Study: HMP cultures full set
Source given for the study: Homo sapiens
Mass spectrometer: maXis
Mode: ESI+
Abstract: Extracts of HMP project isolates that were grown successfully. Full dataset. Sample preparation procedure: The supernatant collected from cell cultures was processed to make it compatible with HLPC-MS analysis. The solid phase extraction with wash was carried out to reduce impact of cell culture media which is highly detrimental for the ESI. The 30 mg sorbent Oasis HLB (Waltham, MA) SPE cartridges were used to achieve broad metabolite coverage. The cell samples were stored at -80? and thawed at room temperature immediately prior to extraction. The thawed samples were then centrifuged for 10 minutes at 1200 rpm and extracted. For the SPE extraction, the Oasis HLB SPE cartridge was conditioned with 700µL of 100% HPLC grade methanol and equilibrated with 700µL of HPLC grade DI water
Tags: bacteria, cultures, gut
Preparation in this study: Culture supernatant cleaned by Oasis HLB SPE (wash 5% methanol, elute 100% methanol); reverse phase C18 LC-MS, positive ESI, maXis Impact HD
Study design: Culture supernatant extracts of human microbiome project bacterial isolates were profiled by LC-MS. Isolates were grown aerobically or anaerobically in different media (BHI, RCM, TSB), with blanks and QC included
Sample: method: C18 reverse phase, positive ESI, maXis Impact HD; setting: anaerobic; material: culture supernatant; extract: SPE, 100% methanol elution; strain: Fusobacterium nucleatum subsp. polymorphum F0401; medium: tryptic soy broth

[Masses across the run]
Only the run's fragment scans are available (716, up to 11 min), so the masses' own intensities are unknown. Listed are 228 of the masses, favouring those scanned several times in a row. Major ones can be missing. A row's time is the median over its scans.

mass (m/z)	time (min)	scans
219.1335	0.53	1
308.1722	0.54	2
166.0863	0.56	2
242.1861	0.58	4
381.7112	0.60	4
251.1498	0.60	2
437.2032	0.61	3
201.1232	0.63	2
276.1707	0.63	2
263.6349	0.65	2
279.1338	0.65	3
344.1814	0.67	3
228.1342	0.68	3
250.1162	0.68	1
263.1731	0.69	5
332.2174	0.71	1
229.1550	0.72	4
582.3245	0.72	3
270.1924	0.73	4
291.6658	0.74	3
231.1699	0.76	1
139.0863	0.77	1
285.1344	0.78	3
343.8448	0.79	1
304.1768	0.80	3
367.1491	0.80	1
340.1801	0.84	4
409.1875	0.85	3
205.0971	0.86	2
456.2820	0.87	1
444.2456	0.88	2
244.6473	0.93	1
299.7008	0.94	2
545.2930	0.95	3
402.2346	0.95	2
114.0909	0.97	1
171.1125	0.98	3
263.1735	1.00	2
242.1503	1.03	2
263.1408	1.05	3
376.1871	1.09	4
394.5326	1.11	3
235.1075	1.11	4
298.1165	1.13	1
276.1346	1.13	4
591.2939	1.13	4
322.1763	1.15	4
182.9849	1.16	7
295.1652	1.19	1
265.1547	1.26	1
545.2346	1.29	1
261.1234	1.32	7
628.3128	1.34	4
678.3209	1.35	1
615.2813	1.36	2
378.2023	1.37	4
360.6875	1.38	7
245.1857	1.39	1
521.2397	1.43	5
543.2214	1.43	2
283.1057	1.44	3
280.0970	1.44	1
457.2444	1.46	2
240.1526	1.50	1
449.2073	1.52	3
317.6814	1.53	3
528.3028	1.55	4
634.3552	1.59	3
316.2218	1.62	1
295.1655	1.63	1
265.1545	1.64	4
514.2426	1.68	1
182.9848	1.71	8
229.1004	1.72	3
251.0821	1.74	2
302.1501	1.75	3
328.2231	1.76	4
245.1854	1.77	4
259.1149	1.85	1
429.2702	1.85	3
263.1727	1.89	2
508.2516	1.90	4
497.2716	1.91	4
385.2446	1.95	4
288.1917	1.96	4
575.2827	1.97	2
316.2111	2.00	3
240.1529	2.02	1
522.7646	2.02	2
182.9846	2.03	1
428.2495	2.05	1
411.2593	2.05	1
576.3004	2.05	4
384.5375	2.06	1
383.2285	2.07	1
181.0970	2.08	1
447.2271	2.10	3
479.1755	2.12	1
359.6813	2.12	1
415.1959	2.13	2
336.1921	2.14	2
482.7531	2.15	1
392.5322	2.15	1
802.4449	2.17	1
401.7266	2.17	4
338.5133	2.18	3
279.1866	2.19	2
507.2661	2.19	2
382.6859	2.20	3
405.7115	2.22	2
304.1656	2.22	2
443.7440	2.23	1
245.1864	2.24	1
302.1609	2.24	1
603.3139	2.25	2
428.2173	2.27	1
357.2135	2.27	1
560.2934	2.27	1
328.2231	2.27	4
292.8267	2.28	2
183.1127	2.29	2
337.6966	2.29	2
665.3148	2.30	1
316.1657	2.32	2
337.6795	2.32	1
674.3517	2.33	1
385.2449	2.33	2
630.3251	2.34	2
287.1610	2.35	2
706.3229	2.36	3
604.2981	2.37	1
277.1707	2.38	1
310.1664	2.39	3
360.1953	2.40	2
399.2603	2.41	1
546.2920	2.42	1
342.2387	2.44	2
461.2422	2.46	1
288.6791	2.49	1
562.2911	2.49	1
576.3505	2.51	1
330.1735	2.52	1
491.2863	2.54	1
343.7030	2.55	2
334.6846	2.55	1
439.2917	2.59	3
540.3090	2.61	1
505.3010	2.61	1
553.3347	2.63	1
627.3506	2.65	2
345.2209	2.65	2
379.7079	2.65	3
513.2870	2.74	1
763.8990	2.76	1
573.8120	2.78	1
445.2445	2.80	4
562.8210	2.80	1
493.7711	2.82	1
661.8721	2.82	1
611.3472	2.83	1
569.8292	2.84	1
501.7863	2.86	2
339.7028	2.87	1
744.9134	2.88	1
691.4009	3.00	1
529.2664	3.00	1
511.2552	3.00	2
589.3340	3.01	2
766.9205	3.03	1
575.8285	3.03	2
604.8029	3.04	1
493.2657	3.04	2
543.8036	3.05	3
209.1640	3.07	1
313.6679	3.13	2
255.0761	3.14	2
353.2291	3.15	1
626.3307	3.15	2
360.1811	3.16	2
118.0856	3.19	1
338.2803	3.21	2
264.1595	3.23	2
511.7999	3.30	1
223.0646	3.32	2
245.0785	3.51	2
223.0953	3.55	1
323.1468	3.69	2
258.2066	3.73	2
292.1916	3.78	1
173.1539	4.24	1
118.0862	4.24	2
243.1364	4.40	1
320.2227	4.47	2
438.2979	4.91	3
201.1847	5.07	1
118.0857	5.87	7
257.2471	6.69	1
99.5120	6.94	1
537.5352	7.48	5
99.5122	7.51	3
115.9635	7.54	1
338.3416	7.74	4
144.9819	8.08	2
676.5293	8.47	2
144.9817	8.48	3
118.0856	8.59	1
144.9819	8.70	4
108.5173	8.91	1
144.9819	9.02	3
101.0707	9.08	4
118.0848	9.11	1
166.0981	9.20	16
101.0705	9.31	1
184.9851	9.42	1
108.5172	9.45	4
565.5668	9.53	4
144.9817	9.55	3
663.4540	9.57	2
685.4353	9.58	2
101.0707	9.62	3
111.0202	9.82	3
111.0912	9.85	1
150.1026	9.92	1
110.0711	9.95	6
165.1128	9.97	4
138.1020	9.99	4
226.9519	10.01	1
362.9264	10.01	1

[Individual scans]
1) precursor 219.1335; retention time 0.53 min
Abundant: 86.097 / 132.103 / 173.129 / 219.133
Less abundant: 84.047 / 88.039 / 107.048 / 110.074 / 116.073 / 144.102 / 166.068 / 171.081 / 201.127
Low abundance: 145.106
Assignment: Losses from the precursor: C2H5NO2 to 144.102. Tentatively Serylleucine, CC(C)CC(NC(=O)C(N)CO)C(=O)O or a related isomer (C9H18N2O4, [M+H]+).

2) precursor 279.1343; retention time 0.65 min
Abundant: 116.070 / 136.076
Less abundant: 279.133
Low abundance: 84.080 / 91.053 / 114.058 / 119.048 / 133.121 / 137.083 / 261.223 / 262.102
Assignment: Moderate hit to tyrosyl-proline, NC(Cc1ccc(O)cc1)C(=O)N1CCCC1C(=O)O; C14H18N2O4 as [M+H]+. The formula is firmer than the structure.

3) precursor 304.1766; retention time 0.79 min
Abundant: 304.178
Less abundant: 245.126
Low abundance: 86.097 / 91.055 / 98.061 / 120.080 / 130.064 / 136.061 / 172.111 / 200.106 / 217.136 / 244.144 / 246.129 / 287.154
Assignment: [M+H]+ of C15H21N5O2; probably N=C(N)NCCCC1NC(=O)C(Cc2ccccc2)NC1=O or a near isomer. (p = 0.75) Class: Carboxylic acids and derivatives.

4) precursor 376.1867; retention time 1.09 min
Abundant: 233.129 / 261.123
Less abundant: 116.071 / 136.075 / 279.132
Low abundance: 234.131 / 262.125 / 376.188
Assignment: [M+H]+ of C19H25N3O5; probably Pro-Tyr-Pro, O=C(NC(Cc1ccc(O)cc1)C(=O)N1CCCC1C(=O)O)C1CCCN1 or a near isomer. (p = 0.74)

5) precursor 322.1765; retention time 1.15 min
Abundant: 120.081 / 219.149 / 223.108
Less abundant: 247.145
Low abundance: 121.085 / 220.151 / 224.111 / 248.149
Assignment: Losses from the precursor: C2H5NO2 to 247.145. [M+H]+ of C16H23N3O4; probably Val-Phe-Gly, CC(C)C(N)C(=O)NC(Cc1ccccc1)C(=O)NCC(=O)O or a near isomer. (p = 0.79)

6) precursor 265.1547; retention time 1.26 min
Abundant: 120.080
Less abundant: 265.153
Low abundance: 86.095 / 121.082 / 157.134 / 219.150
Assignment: Level 2: Phenylalanylvaline | C14H20N2O3 | [M+H]+ | CC(C)C(NC(=O)C(N)Cc1ccccc1)C(=O)O

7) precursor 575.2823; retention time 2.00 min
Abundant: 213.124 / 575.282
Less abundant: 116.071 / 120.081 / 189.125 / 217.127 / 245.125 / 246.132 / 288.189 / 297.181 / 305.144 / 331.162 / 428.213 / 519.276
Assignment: Tentatively NC(=O)CCC(NC(=O)C1CCCN1C(=O)C1CCCN1C(=O)C(N)Cc1ccccc1)C(=O)NC(CO)C(=O)O or a related isomer (C27H38N6O8, [M+H]+). A better scan would help confirm this. (p = 0.51).
Chance of each structure for C27H38N6O8 [M+H]+:
NC(=O)CCC(NC(=O)C1CCCN1C(=O)C1CCCN1C(=O)C(N)Cc1ccccc1)C(=O)NC(CO)C(=O)O (33%)
not listed (67%)

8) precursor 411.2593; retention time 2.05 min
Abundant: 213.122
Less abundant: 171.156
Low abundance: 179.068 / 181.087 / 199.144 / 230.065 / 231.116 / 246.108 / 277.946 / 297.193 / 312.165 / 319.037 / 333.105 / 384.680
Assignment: Tentatively CC(C)C(N)C(=O)NC(C(=O)N1CCCC1C(=O)N1CCCC1C(=O)O)C(C)C or a related isomer (C20H34N4O5, [M+H]+). A better scan would help confirm this. (p = 0.58)

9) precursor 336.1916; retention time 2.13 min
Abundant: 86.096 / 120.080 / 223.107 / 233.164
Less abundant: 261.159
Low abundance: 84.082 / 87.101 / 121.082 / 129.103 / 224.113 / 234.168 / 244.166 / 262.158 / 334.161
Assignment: Losses from the precursor: C2H5NO2 to 261.159. Tentatively Leu-Phe-Gly, CC(C)CC(N)C(=O)NC(Cc1ccccc1)C(=O)NCC(=O)O or a related isomer (C17H25N3O4, [M+H]+). (p = 0.52). Class: Polypeptides.
Chance of each structure for C17H25N3O4 [M+H]+:
Leu-Phe-Gly, CC(C)CC(N)C(=O)NC(Cc1ccccc1)C(=O)NCC(=O)O (38%)
Ile-Phe-Gly, CCC(C)C(N)C(=O)NC(Cc1ccccc1)C(=O)NCC(=O)O (7%)
not listed (55%)

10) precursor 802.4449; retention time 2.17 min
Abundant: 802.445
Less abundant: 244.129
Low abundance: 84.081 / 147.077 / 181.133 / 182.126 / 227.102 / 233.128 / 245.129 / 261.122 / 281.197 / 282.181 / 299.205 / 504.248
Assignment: Tentatively CC(NC(=O)C(N)CCCCN)C(=O)NC(C(=O)N1CCCC1C(=O)NC(Cc1ccc(O)cc1)C(=O)N1CCCC1C(=O)NC(CCC(N)=O)C(=O)O)C(C)C or a related isomer (C38H59N9O10, [M+H]+). (p = 0.54)

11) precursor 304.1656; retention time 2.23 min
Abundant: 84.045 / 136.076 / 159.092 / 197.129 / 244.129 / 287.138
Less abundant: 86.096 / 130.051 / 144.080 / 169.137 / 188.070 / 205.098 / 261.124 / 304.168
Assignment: Losses from the precursor: NH3 to 287.138. Tentatively Val-trp, CC(C)C(N)C(=O)NC(Cc1c[nH]c2ccccc12)C(=O)O or a related isomer (C16H21N3O3, [M+H]+). (p = 0.68).
Chance of each structure for C16H21N3O3 [M+H]+:
Val-trp, CC(C)C(N)C(=O)NC(Cc1c[nH]c2ccccc12)C(=O)O (19%)
tryptophylvaline, CC(C)C(NC(=O)C(N)Cc1c[nH]c2ccccc12)C(=O)O (17%)
not listed (64%)

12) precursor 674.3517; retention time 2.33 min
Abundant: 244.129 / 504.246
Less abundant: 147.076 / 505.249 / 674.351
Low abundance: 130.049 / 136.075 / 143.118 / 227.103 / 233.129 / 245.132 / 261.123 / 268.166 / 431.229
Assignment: Tentatively CC(N)C(=O)NC(C(=O)N1CCCC1C(=O)NC(Cc1ccc(O)cc1)C(=O)N1CCCC1C(=O)NC(CCC(N)=O)C(=O)O)C(C)C or a related isomer (C32H47N7O9, [M+H]+). (p = 0.51)

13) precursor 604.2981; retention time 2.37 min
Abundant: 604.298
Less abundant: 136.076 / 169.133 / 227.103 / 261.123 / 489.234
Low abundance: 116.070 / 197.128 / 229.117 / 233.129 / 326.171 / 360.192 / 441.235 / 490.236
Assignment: [M+H]+ of C29H41N5O9; probably beta-casochemotide-1, CC(C)C(NC(=O)C1CCCN1C(=O)C(N)Cc1ccc(O)cc1)C(=O)NC(CCC(=O)O)C(=O)N1CCCC1C(=O)O or a near isomer. (p = 0.78)

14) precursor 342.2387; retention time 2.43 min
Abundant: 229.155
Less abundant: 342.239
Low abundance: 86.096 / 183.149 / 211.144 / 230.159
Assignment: [M+H]+, C17H31N3O4, CCC(C)C(N)C(=O)N1CCCC1C(=O)NC(C(=O)O)C(C)CC, diprotin A [level 2] No standard was run, so an isomer is possible.

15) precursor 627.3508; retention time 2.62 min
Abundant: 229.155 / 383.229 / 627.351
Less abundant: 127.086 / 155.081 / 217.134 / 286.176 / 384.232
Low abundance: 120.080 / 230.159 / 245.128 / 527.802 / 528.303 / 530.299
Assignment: [M+H]+ of C32H46N6O7; probably Isoleucine, L-prolyl-phenylalanyl-prolylglycyl-prolyl-, CCC(C)C(NC(=O)C1CCCN1C(=O)CNC(=O)C1CCCN1C(=O)C(Cc1ccccc1)NC(=O)C1CCCN1)C(=O)O or a near isomer. (p = 0.71)

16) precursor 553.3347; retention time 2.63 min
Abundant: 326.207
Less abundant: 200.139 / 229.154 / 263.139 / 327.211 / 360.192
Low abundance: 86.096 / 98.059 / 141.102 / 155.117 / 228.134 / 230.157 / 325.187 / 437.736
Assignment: Tentatively CCC(C)C(NC(=O)C(N)CC(N)=O)C(=O)N1CCCC1C(=O)N1CCCC1C(=O)NC(CC(C)C)C(=O)O or a related isomer (C26H44N6O7, [M+H]+). (p = 0.52).
Chance of each structure for C26H44N6O7 [M+H]+:
CCC(C)C(NC(=O)C(N)CC(N)=O)C(=O)N1CCCC1C(=O)N1CCCC1C(=O)NC(CC(C)C)C(=O)O (36%)
CCC(C)C(NC(=O)C1CCCN1C(=O)C1CCCN1C(=O)C(NC(=O)C(N)CC(N)=O)C(C)CC)C(=O)O (in silico) (5%)
CC(C)CC(NC(=O)C1CCCN1C(=O)C1CCCN1C(=O)C(NC(=O)C(N)CCC(N)=O)C(C)C)C(=O)O (in silico) (3%)
not listed (56%)

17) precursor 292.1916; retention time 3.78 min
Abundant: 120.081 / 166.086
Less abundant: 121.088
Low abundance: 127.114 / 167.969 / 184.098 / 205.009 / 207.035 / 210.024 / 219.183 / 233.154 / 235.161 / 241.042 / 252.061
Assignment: Tentatively Phe-C8:0, CCCCCCCC(=O)NC(Cc1ccccc1)C(=O)O (C17H25NO3, [M+H]+). (p = 0.60). Class: Carboxylic acids and derivatives.
Chance of each structure for C17H25NO3 [M+H]+:
Phe-C8:0, CCCCCCCC(=O)NC(Cc1ccccc1)C(=O)O (60%)
not listed (40%)

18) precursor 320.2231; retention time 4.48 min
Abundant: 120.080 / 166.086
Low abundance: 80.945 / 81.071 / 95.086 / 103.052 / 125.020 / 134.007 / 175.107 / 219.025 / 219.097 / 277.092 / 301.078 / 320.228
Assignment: [M+H]+ of C19H29NO3; probably Phe-C10:0, CCCCCCCCCC(=O)NC(Cc1ccccc1)C(=O)O or a near isomer. A better scan would help confirm this. (p = 0.74).
Chance of each structure for C19H29NO3 [M+H]+:
Phe-C10:0, CCCCCCCCCC(=O)NC(Cc1ccccc1)C(=O)O (35%)
2-(3,7-dimethyloctanoylamino)-3-phenylpropanoic acid, CC(C)CCCC(C)CC(=O)NC(Cc1ccccc1)C(=O)O (3%)
not listed (62%)

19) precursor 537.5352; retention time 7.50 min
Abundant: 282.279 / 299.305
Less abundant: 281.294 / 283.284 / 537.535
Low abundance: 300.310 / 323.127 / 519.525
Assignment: Tentatively N-[2-(hexadecanoylamino)ethyl]hexadecanamide, CCCCCCCCCCCCCCCC(=O)NCCNC(=O)CCCCCCCCCCCCCCC or a related isomer (C34H68N2O2, [M+H]+). (p = 0.66) Class: Fatty Acyls.

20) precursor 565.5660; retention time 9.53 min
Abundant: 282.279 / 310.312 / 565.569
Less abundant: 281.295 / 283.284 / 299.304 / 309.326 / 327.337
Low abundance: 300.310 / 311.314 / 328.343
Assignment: [M+H]+ of C36H72N2O2; probably N-[2-(hexadecanoylamino)ethyl]octadecanamide, CCCCCCCCCCCCCCCCCC(=O)NCCNC(=O)CCCCCCCCCCCCCCC or a near isomer. (p = 0.73) Class: Fatty Acyls.

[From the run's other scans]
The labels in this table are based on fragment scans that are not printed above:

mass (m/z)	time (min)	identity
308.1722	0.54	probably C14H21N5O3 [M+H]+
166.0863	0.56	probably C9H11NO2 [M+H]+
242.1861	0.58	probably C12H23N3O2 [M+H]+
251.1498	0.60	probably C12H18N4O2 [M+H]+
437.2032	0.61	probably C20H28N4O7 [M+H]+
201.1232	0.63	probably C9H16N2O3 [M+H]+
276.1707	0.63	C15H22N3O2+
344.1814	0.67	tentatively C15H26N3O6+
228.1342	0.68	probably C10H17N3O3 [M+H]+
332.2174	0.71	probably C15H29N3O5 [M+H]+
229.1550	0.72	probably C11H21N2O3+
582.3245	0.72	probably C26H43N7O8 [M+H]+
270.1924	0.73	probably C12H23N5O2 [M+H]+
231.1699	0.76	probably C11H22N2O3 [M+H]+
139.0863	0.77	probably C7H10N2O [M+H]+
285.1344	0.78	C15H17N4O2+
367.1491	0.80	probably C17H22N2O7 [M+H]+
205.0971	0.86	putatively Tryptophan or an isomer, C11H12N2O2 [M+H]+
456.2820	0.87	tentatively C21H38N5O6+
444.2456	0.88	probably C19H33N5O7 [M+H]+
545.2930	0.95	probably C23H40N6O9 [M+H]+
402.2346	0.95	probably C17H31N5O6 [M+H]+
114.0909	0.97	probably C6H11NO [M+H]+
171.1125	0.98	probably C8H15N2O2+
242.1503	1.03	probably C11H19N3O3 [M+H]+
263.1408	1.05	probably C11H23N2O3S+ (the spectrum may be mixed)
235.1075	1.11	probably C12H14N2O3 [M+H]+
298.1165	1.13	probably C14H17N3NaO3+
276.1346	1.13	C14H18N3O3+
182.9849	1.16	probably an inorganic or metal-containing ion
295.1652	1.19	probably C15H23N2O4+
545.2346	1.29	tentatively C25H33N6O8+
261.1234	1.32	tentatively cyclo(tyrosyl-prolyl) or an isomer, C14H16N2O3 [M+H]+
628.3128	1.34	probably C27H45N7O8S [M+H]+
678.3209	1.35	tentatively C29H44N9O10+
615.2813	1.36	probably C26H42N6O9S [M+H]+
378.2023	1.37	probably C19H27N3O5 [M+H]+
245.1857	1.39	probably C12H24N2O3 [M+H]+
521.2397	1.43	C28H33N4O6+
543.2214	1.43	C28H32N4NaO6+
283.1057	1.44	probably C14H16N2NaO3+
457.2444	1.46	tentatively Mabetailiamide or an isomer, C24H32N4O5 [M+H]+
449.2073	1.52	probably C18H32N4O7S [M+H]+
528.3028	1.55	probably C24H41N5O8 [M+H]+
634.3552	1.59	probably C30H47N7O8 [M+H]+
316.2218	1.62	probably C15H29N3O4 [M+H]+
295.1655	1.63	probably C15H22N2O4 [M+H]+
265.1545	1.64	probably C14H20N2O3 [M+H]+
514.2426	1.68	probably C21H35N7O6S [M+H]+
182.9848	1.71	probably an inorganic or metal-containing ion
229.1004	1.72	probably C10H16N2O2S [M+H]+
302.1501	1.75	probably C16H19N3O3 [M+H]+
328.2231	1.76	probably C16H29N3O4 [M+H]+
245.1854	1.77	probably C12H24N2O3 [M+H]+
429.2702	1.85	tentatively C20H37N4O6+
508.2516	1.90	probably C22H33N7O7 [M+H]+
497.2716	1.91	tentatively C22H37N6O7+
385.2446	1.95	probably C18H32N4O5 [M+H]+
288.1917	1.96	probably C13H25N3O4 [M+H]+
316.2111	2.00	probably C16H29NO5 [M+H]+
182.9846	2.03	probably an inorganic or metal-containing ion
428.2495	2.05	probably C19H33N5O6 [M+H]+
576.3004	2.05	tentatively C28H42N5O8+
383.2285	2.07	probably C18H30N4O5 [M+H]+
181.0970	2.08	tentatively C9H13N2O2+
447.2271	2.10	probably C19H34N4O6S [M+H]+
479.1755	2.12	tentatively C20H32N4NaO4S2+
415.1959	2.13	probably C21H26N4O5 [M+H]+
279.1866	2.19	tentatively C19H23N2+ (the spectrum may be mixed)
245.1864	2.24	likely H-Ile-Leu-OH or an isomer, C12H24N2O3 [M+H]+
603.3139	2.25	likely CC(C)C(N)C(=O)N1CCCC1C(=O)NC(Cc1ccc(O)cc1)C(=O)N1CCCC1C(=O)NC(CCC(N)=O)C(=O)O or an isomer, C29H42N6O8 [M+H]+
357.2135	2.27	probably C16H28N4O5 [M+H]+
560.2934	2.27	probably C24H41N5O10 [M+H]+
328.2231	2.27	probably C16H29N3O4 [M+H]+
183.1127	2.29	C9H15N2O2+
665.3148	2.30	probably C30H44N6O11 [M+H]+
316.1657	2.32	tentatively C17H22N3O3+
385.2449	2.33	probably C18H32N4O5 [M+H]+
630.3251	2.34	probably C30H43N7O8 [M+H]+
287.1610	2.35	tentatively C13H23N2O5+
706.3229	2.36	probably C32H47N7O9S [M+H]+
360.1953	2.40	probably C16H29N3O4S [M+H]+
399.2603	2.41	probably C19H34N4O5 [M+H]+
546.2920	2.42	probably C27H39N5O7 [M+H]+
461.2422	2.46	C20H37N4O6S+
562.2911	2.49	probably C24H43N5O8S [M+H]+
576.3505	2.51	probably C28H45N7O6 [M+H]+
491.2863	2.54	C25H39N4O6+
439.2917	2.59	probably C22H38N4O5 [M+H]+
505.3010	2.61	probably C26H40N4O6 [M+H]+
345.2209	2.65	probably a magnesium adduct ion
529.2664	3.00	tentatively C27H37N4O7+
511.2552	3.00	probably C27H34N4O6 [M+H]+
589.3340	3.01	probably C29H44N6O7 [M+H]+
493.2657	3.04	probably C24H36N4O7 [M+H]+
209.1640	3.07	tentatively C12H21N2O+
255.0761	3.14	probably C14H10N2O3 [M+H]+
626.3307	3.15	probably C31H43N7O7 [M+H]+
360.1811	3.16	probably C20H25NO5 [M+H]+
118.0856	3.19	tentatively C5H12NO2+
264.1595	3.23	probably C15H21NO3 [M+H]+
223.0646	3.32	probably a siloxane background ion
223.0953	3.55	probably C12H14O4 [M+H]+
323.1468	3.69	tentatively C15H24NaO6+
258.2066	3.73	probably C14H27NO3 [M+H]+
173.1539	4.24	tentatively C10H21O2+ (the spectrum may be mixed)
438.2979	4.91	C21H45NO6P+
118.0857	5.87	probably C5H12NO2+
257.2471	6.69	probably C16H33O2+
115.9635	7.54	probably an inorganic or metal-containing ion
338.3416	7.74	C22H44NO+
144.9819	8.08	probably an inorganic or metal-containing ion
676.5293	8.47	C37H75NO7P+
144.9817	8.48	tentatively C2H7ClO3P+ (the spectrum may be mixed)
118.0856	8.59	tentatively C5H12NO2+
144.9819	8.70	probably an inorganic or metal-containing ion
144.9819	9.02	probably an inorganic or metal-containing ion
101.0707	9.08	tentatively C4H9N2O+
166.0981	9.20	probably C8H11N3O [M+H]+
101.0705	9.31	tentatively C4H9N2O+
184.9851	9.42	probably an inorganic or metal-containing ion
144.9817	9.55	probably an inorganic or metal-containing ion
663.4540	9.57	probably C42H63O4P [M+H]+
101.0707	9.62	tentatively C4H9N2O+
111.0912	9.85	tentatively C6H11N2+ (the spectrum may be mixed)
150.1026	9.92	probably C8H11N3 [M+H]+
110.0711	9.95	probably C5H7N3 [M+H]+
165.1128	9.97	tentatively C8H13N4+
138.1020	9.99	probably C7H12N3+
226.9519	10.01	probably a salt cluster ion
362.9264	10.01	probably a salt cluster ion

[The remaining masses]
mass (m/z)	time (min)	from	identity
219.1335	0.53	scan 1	tentatively Serylleucine or an isomer, C9H18N2O4 [M+H]+
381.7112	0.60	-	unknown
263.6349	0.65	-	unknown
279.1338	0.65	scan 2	tentatively tyrosyl-proline or an isomer, C14H18N2O4 [M+H]+
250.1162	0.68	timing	probably [M+Na]+ of the molecule that gives 228.1342 (C10H17N3O3)
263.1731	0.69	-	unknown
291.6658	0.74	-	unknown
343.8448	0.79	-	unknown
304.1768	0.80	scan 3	likely N=C(N)NCCCC1NC(=O)C(Cc2ccccc2)NC1=O or an isomer, C15H21N5O2 [M+H]+
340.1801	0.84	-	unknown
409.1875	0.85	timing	probably [2M+H]+ of the molecule that gives 205.0971 (putatively Tryptophan or an isomer)
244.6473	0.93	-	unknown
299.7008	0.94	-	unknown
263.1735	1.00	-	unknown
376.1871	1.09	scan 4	likely Pro-Tyr-Pro or an isomer, C19H25N3O5 [M+H]+
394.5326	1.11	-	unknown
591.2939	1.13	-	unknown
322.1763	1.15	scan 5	likely Val-Phe-Gly or an isomer, C16H23N3O4 [M+H]+
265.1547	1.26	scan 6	putatively Phenylalanylvaline, C14H20N2O3 [M+H]+
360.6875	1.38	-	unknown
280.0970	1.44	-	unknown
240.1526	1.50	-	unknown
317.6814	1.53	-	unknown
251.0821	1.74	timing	probably [M+Na]+ of the molecule that gives 229.1004 (C10H16N2O2S)
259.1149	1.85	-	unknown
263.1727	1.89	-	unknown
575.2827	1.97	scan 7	tentatively NC(=O)CCC(NC(=O)C1CCCN1C(=O)C1CCCN1C(=O)C(N)Cc1ccccc1)C(=O)NC(CO)C(=O)O or an isomer, C27H38N6O8 [M+H]+
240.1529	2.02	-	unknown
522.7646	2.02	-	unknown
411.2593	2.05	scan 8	tentatively CC(C)C(N)C(=O)NC(C(=O)N1CCCC1C(=O)N1CCCC1C(=O)O)C(C)C or an isomer, C20H34N4O5 [M+H]+
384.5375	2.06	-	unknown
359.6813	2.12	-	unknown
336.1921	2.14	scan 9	tentatively Leu-Phe-Gly or an isomer, C17H25N3O4 [M+H]+
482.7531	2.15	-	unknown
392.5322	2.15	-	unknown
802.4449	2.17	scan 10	tentatively CC(NC(=O)C(N)CCCCN)C(=O)NC(C(=O)N1CCCC1C(=O)NC(Cc1ccc(O)cc1)C(=O)N1CCCC1C(=O)NC(CCC(N)=O)C(=O)O)C(C)C or an isomer, C38H59N9O10 [M+H]+
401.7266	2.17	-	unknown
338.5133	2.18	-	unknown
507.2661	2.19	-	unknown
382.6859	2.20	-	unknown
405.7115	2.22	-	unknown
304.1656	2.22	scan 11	tentatively Val-trp or an isomer, C16H21N3O3 [M+H]+
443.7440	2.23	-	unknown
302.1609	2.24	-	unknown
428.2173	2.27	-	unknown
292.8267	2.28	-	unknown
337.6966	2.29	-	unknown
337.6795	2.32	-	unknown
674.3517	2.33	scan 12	tentatively CC(N)C(=O)NC(C(=O)N1CCCC1C(=O)NC(Cc1ccc(O)cc1)C(=O)N1CCCC1C(=O)NC(CCC(N)=O)C(=O)O)C(C)C or an isomer, C32H47N7O9 [M+H]+
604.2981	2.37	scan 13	likely beta-casochemotide-1 or an isomer, C29H41N5O9 [M+H]+
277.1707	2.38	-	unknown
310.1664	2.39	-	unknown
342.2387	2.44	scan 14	putatively diprotin A or an isomer, C17H31N3O4 [M+H]+
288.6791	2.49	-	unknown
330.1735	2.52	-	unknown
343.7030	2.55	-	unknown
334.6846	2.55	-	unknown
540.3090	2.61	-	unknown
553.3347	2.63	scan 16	tentatively CCC(C)C(NC(=O)C(N)CC(N)=O)C(=O)N1CCCC1C(=O)N1CCCC1C(=O)NC(CC(C)C)C(=O)O or an isomer, C26H44N6O7 [M+H]+
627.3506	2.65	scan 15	likely Isoleucine, L-prolyl-phenylalanyl-prolylglycyl-prolyl- or an isomer, C32H46N6O7 [M+H]+
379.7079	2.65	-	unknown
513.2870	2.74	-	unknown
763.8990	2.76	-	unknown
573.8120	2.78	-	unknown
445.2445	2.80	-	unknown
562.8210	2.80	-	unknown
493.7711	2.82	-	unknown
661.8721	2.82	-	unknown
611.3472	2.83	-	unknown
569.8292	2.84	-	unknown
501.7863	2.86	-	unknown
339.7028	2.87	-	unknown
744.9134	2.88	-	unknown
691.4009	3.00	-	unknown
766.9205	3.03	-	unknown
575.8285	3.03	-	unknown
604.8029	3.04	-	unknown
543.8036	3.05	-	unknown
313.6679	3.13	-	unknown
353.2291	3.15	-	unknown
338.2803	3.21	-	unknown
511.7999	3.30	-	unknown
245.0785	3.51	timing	probably [M+Na]+ of the molecule that gives 223.0953 (C12H14O4)
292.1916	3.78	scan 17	tentatively Phe-C8:0, C17H25NO3 [M+H]+
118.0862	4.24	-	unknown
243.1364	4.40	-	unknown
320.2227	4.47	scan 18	likely Phe-C10:0 or an isomer, C19H29NO3 [M+H]+
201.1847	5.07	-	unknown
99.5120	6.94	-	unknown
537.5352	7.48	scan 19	tentatively N-[2-(hexadecanoylamino)ethyl]hexadecanamide or an isomer, C34H68N2O2 [M+H]+, usually a lab contaminant
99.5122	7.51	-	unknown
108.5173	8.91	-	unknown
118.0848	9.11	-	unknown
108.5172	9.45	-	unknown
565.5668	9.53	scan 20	likely N-[2-(hexadecanoylamino)ethyl]octadecanamide or an isomer, C36H72N2O2 [M+H]+, usually a lab contaminant
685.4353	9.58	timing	probably [M+Na]+ of the molecule that gives 663.4540 (C42H63O4P)
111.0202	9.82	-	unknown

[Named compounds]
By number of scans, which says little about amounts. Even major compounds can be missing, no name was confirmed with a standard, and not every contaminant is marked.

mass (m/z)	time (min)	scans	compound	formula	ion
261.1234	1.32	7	tentatively cyclo(tyrosyl-prolyl) or an isomer	C14H16N2O3	[M+H]+
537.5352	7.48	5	tentatively N-[2-(hexadecanoylamino)ethyl]hexadecanamide or an isomer, usually a lab contaminant	C34H68N2O2	[M+H]+
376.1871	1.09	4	likely Pro-Tyr-Pro or an isomer	C19H25N3O5	[M+H]+
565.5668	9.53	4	likely N-[2-(hexadecanoylamino)ethyl]octadecanamide or an isomer, usually a lab contaminant	C36H72N2O2	[M+H]+
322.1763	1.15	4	likely Val-Phe-Gly or an isomer	C16H23N3O4	[M+H]+
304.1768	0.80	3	likely N=C(N)NCCCC1NC(=O)C(Cc2ccccc2)NC1=O or an isomer	C15H21N5O2	[M+H]+
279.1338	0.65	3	tentatively tyrosyl-proline or an isomer	C14H18N2O4	[M+H]+
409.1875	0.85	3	putatively Tryptophan or an isomer	C11H12N2O2	probably [2M+H]+
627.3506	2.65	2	likely Isoleucine, L-prolyl-phenylalanyl-prolylglycyl-prolyl- or an isomer	C32H46N6O7	[M+H]+
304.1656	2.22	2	tentatively Val-trp or an isomer	C16H21N3O3	[M+H]+
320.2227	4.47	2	likely Phe-C10:0 or an isomer	C19H29NO3	[M+H]+
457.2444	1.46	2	tentatively Mabetailiamide or an isomer	C24H32N4O5	[M+H]+
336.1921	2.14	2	tentatively Leu-Phe-Gly or an isomer	C17H25N3O4	[M+H]+
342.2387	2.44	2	putatively diprotin A or an isomer	C17H31N3O4	[M+H]+
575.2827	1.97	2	tentatively NC(=O)CCC(NC(=O)C1CCCN1C(=O)C1CCCN1C(=O)C(N)Cc1ccccc1)C(=O)NC(CO)C(=O)O or an isomer	C27H38N6O8	[M+H]+
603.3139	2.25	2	likely CC(C)C(N)C(=O)N1CCCC1C(=O)NC(Cc1ccc(O)cc1)C(=O)N1CCCC1C(=O)NC(CCC(N)=O)C(=O)O or an isomer	C29H42N6O8	[M+H]+
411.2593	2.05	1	tentatively CC(C)C(N)C(=O)NC(C(=O)N1CCCC1C(=O)N1CCCC1C(=O)O)C(C)C or an isomer	C20H34N4O5	[M+H]+
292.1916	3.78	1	tentatively Phe-C8:0	C17H25NO3	[M+H]+
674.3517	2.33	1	tentatively CC(N)C(=O)NC(C(=O)N1CCCC1C(=O)NC(Cc1ccc(O)cc1)C(=O)N1CCCC1C(=O)NC(CCC(N)=O)C(=O)O)C(C)C or an isomer	C32H47N7O9	[M+H]+
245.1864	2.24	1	likely H-Ile-Leu-OH or an isomer	C12H24N2O3	[M+H]+
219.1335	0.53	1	tentatively Serylleucine or an isomer	C9H18N2O4	[M+H]+
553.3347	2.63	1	tentatively CCC(C)C(NC(=O)C(N)CC(N)=O)C(=O)N1CCCC1C(=O)N1CCCC1C(=O)NC(CC(C)C)C(=O)O or an isomer	C26H44N6O7	[M+H]+
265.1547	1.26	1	putatively Phenylalanylvaline	C14H20N2O3	[M+H]+
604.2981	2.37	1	likely beta-casochemotide-1 or an isomer	C29H41N5O9	[M+H]+
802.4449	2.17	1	tentatively CC(NC(=O)C(N)CCCCN)C(=O)NC(C(=O)N1CCCC1C(=O)NC(Cc1ccc(O)cc1)C(=O)N1CCCC1C(=O)NC(CCC(N)=O)C(=O)O)C(C)C or an isomer	C38H59N9O10	[M+H]+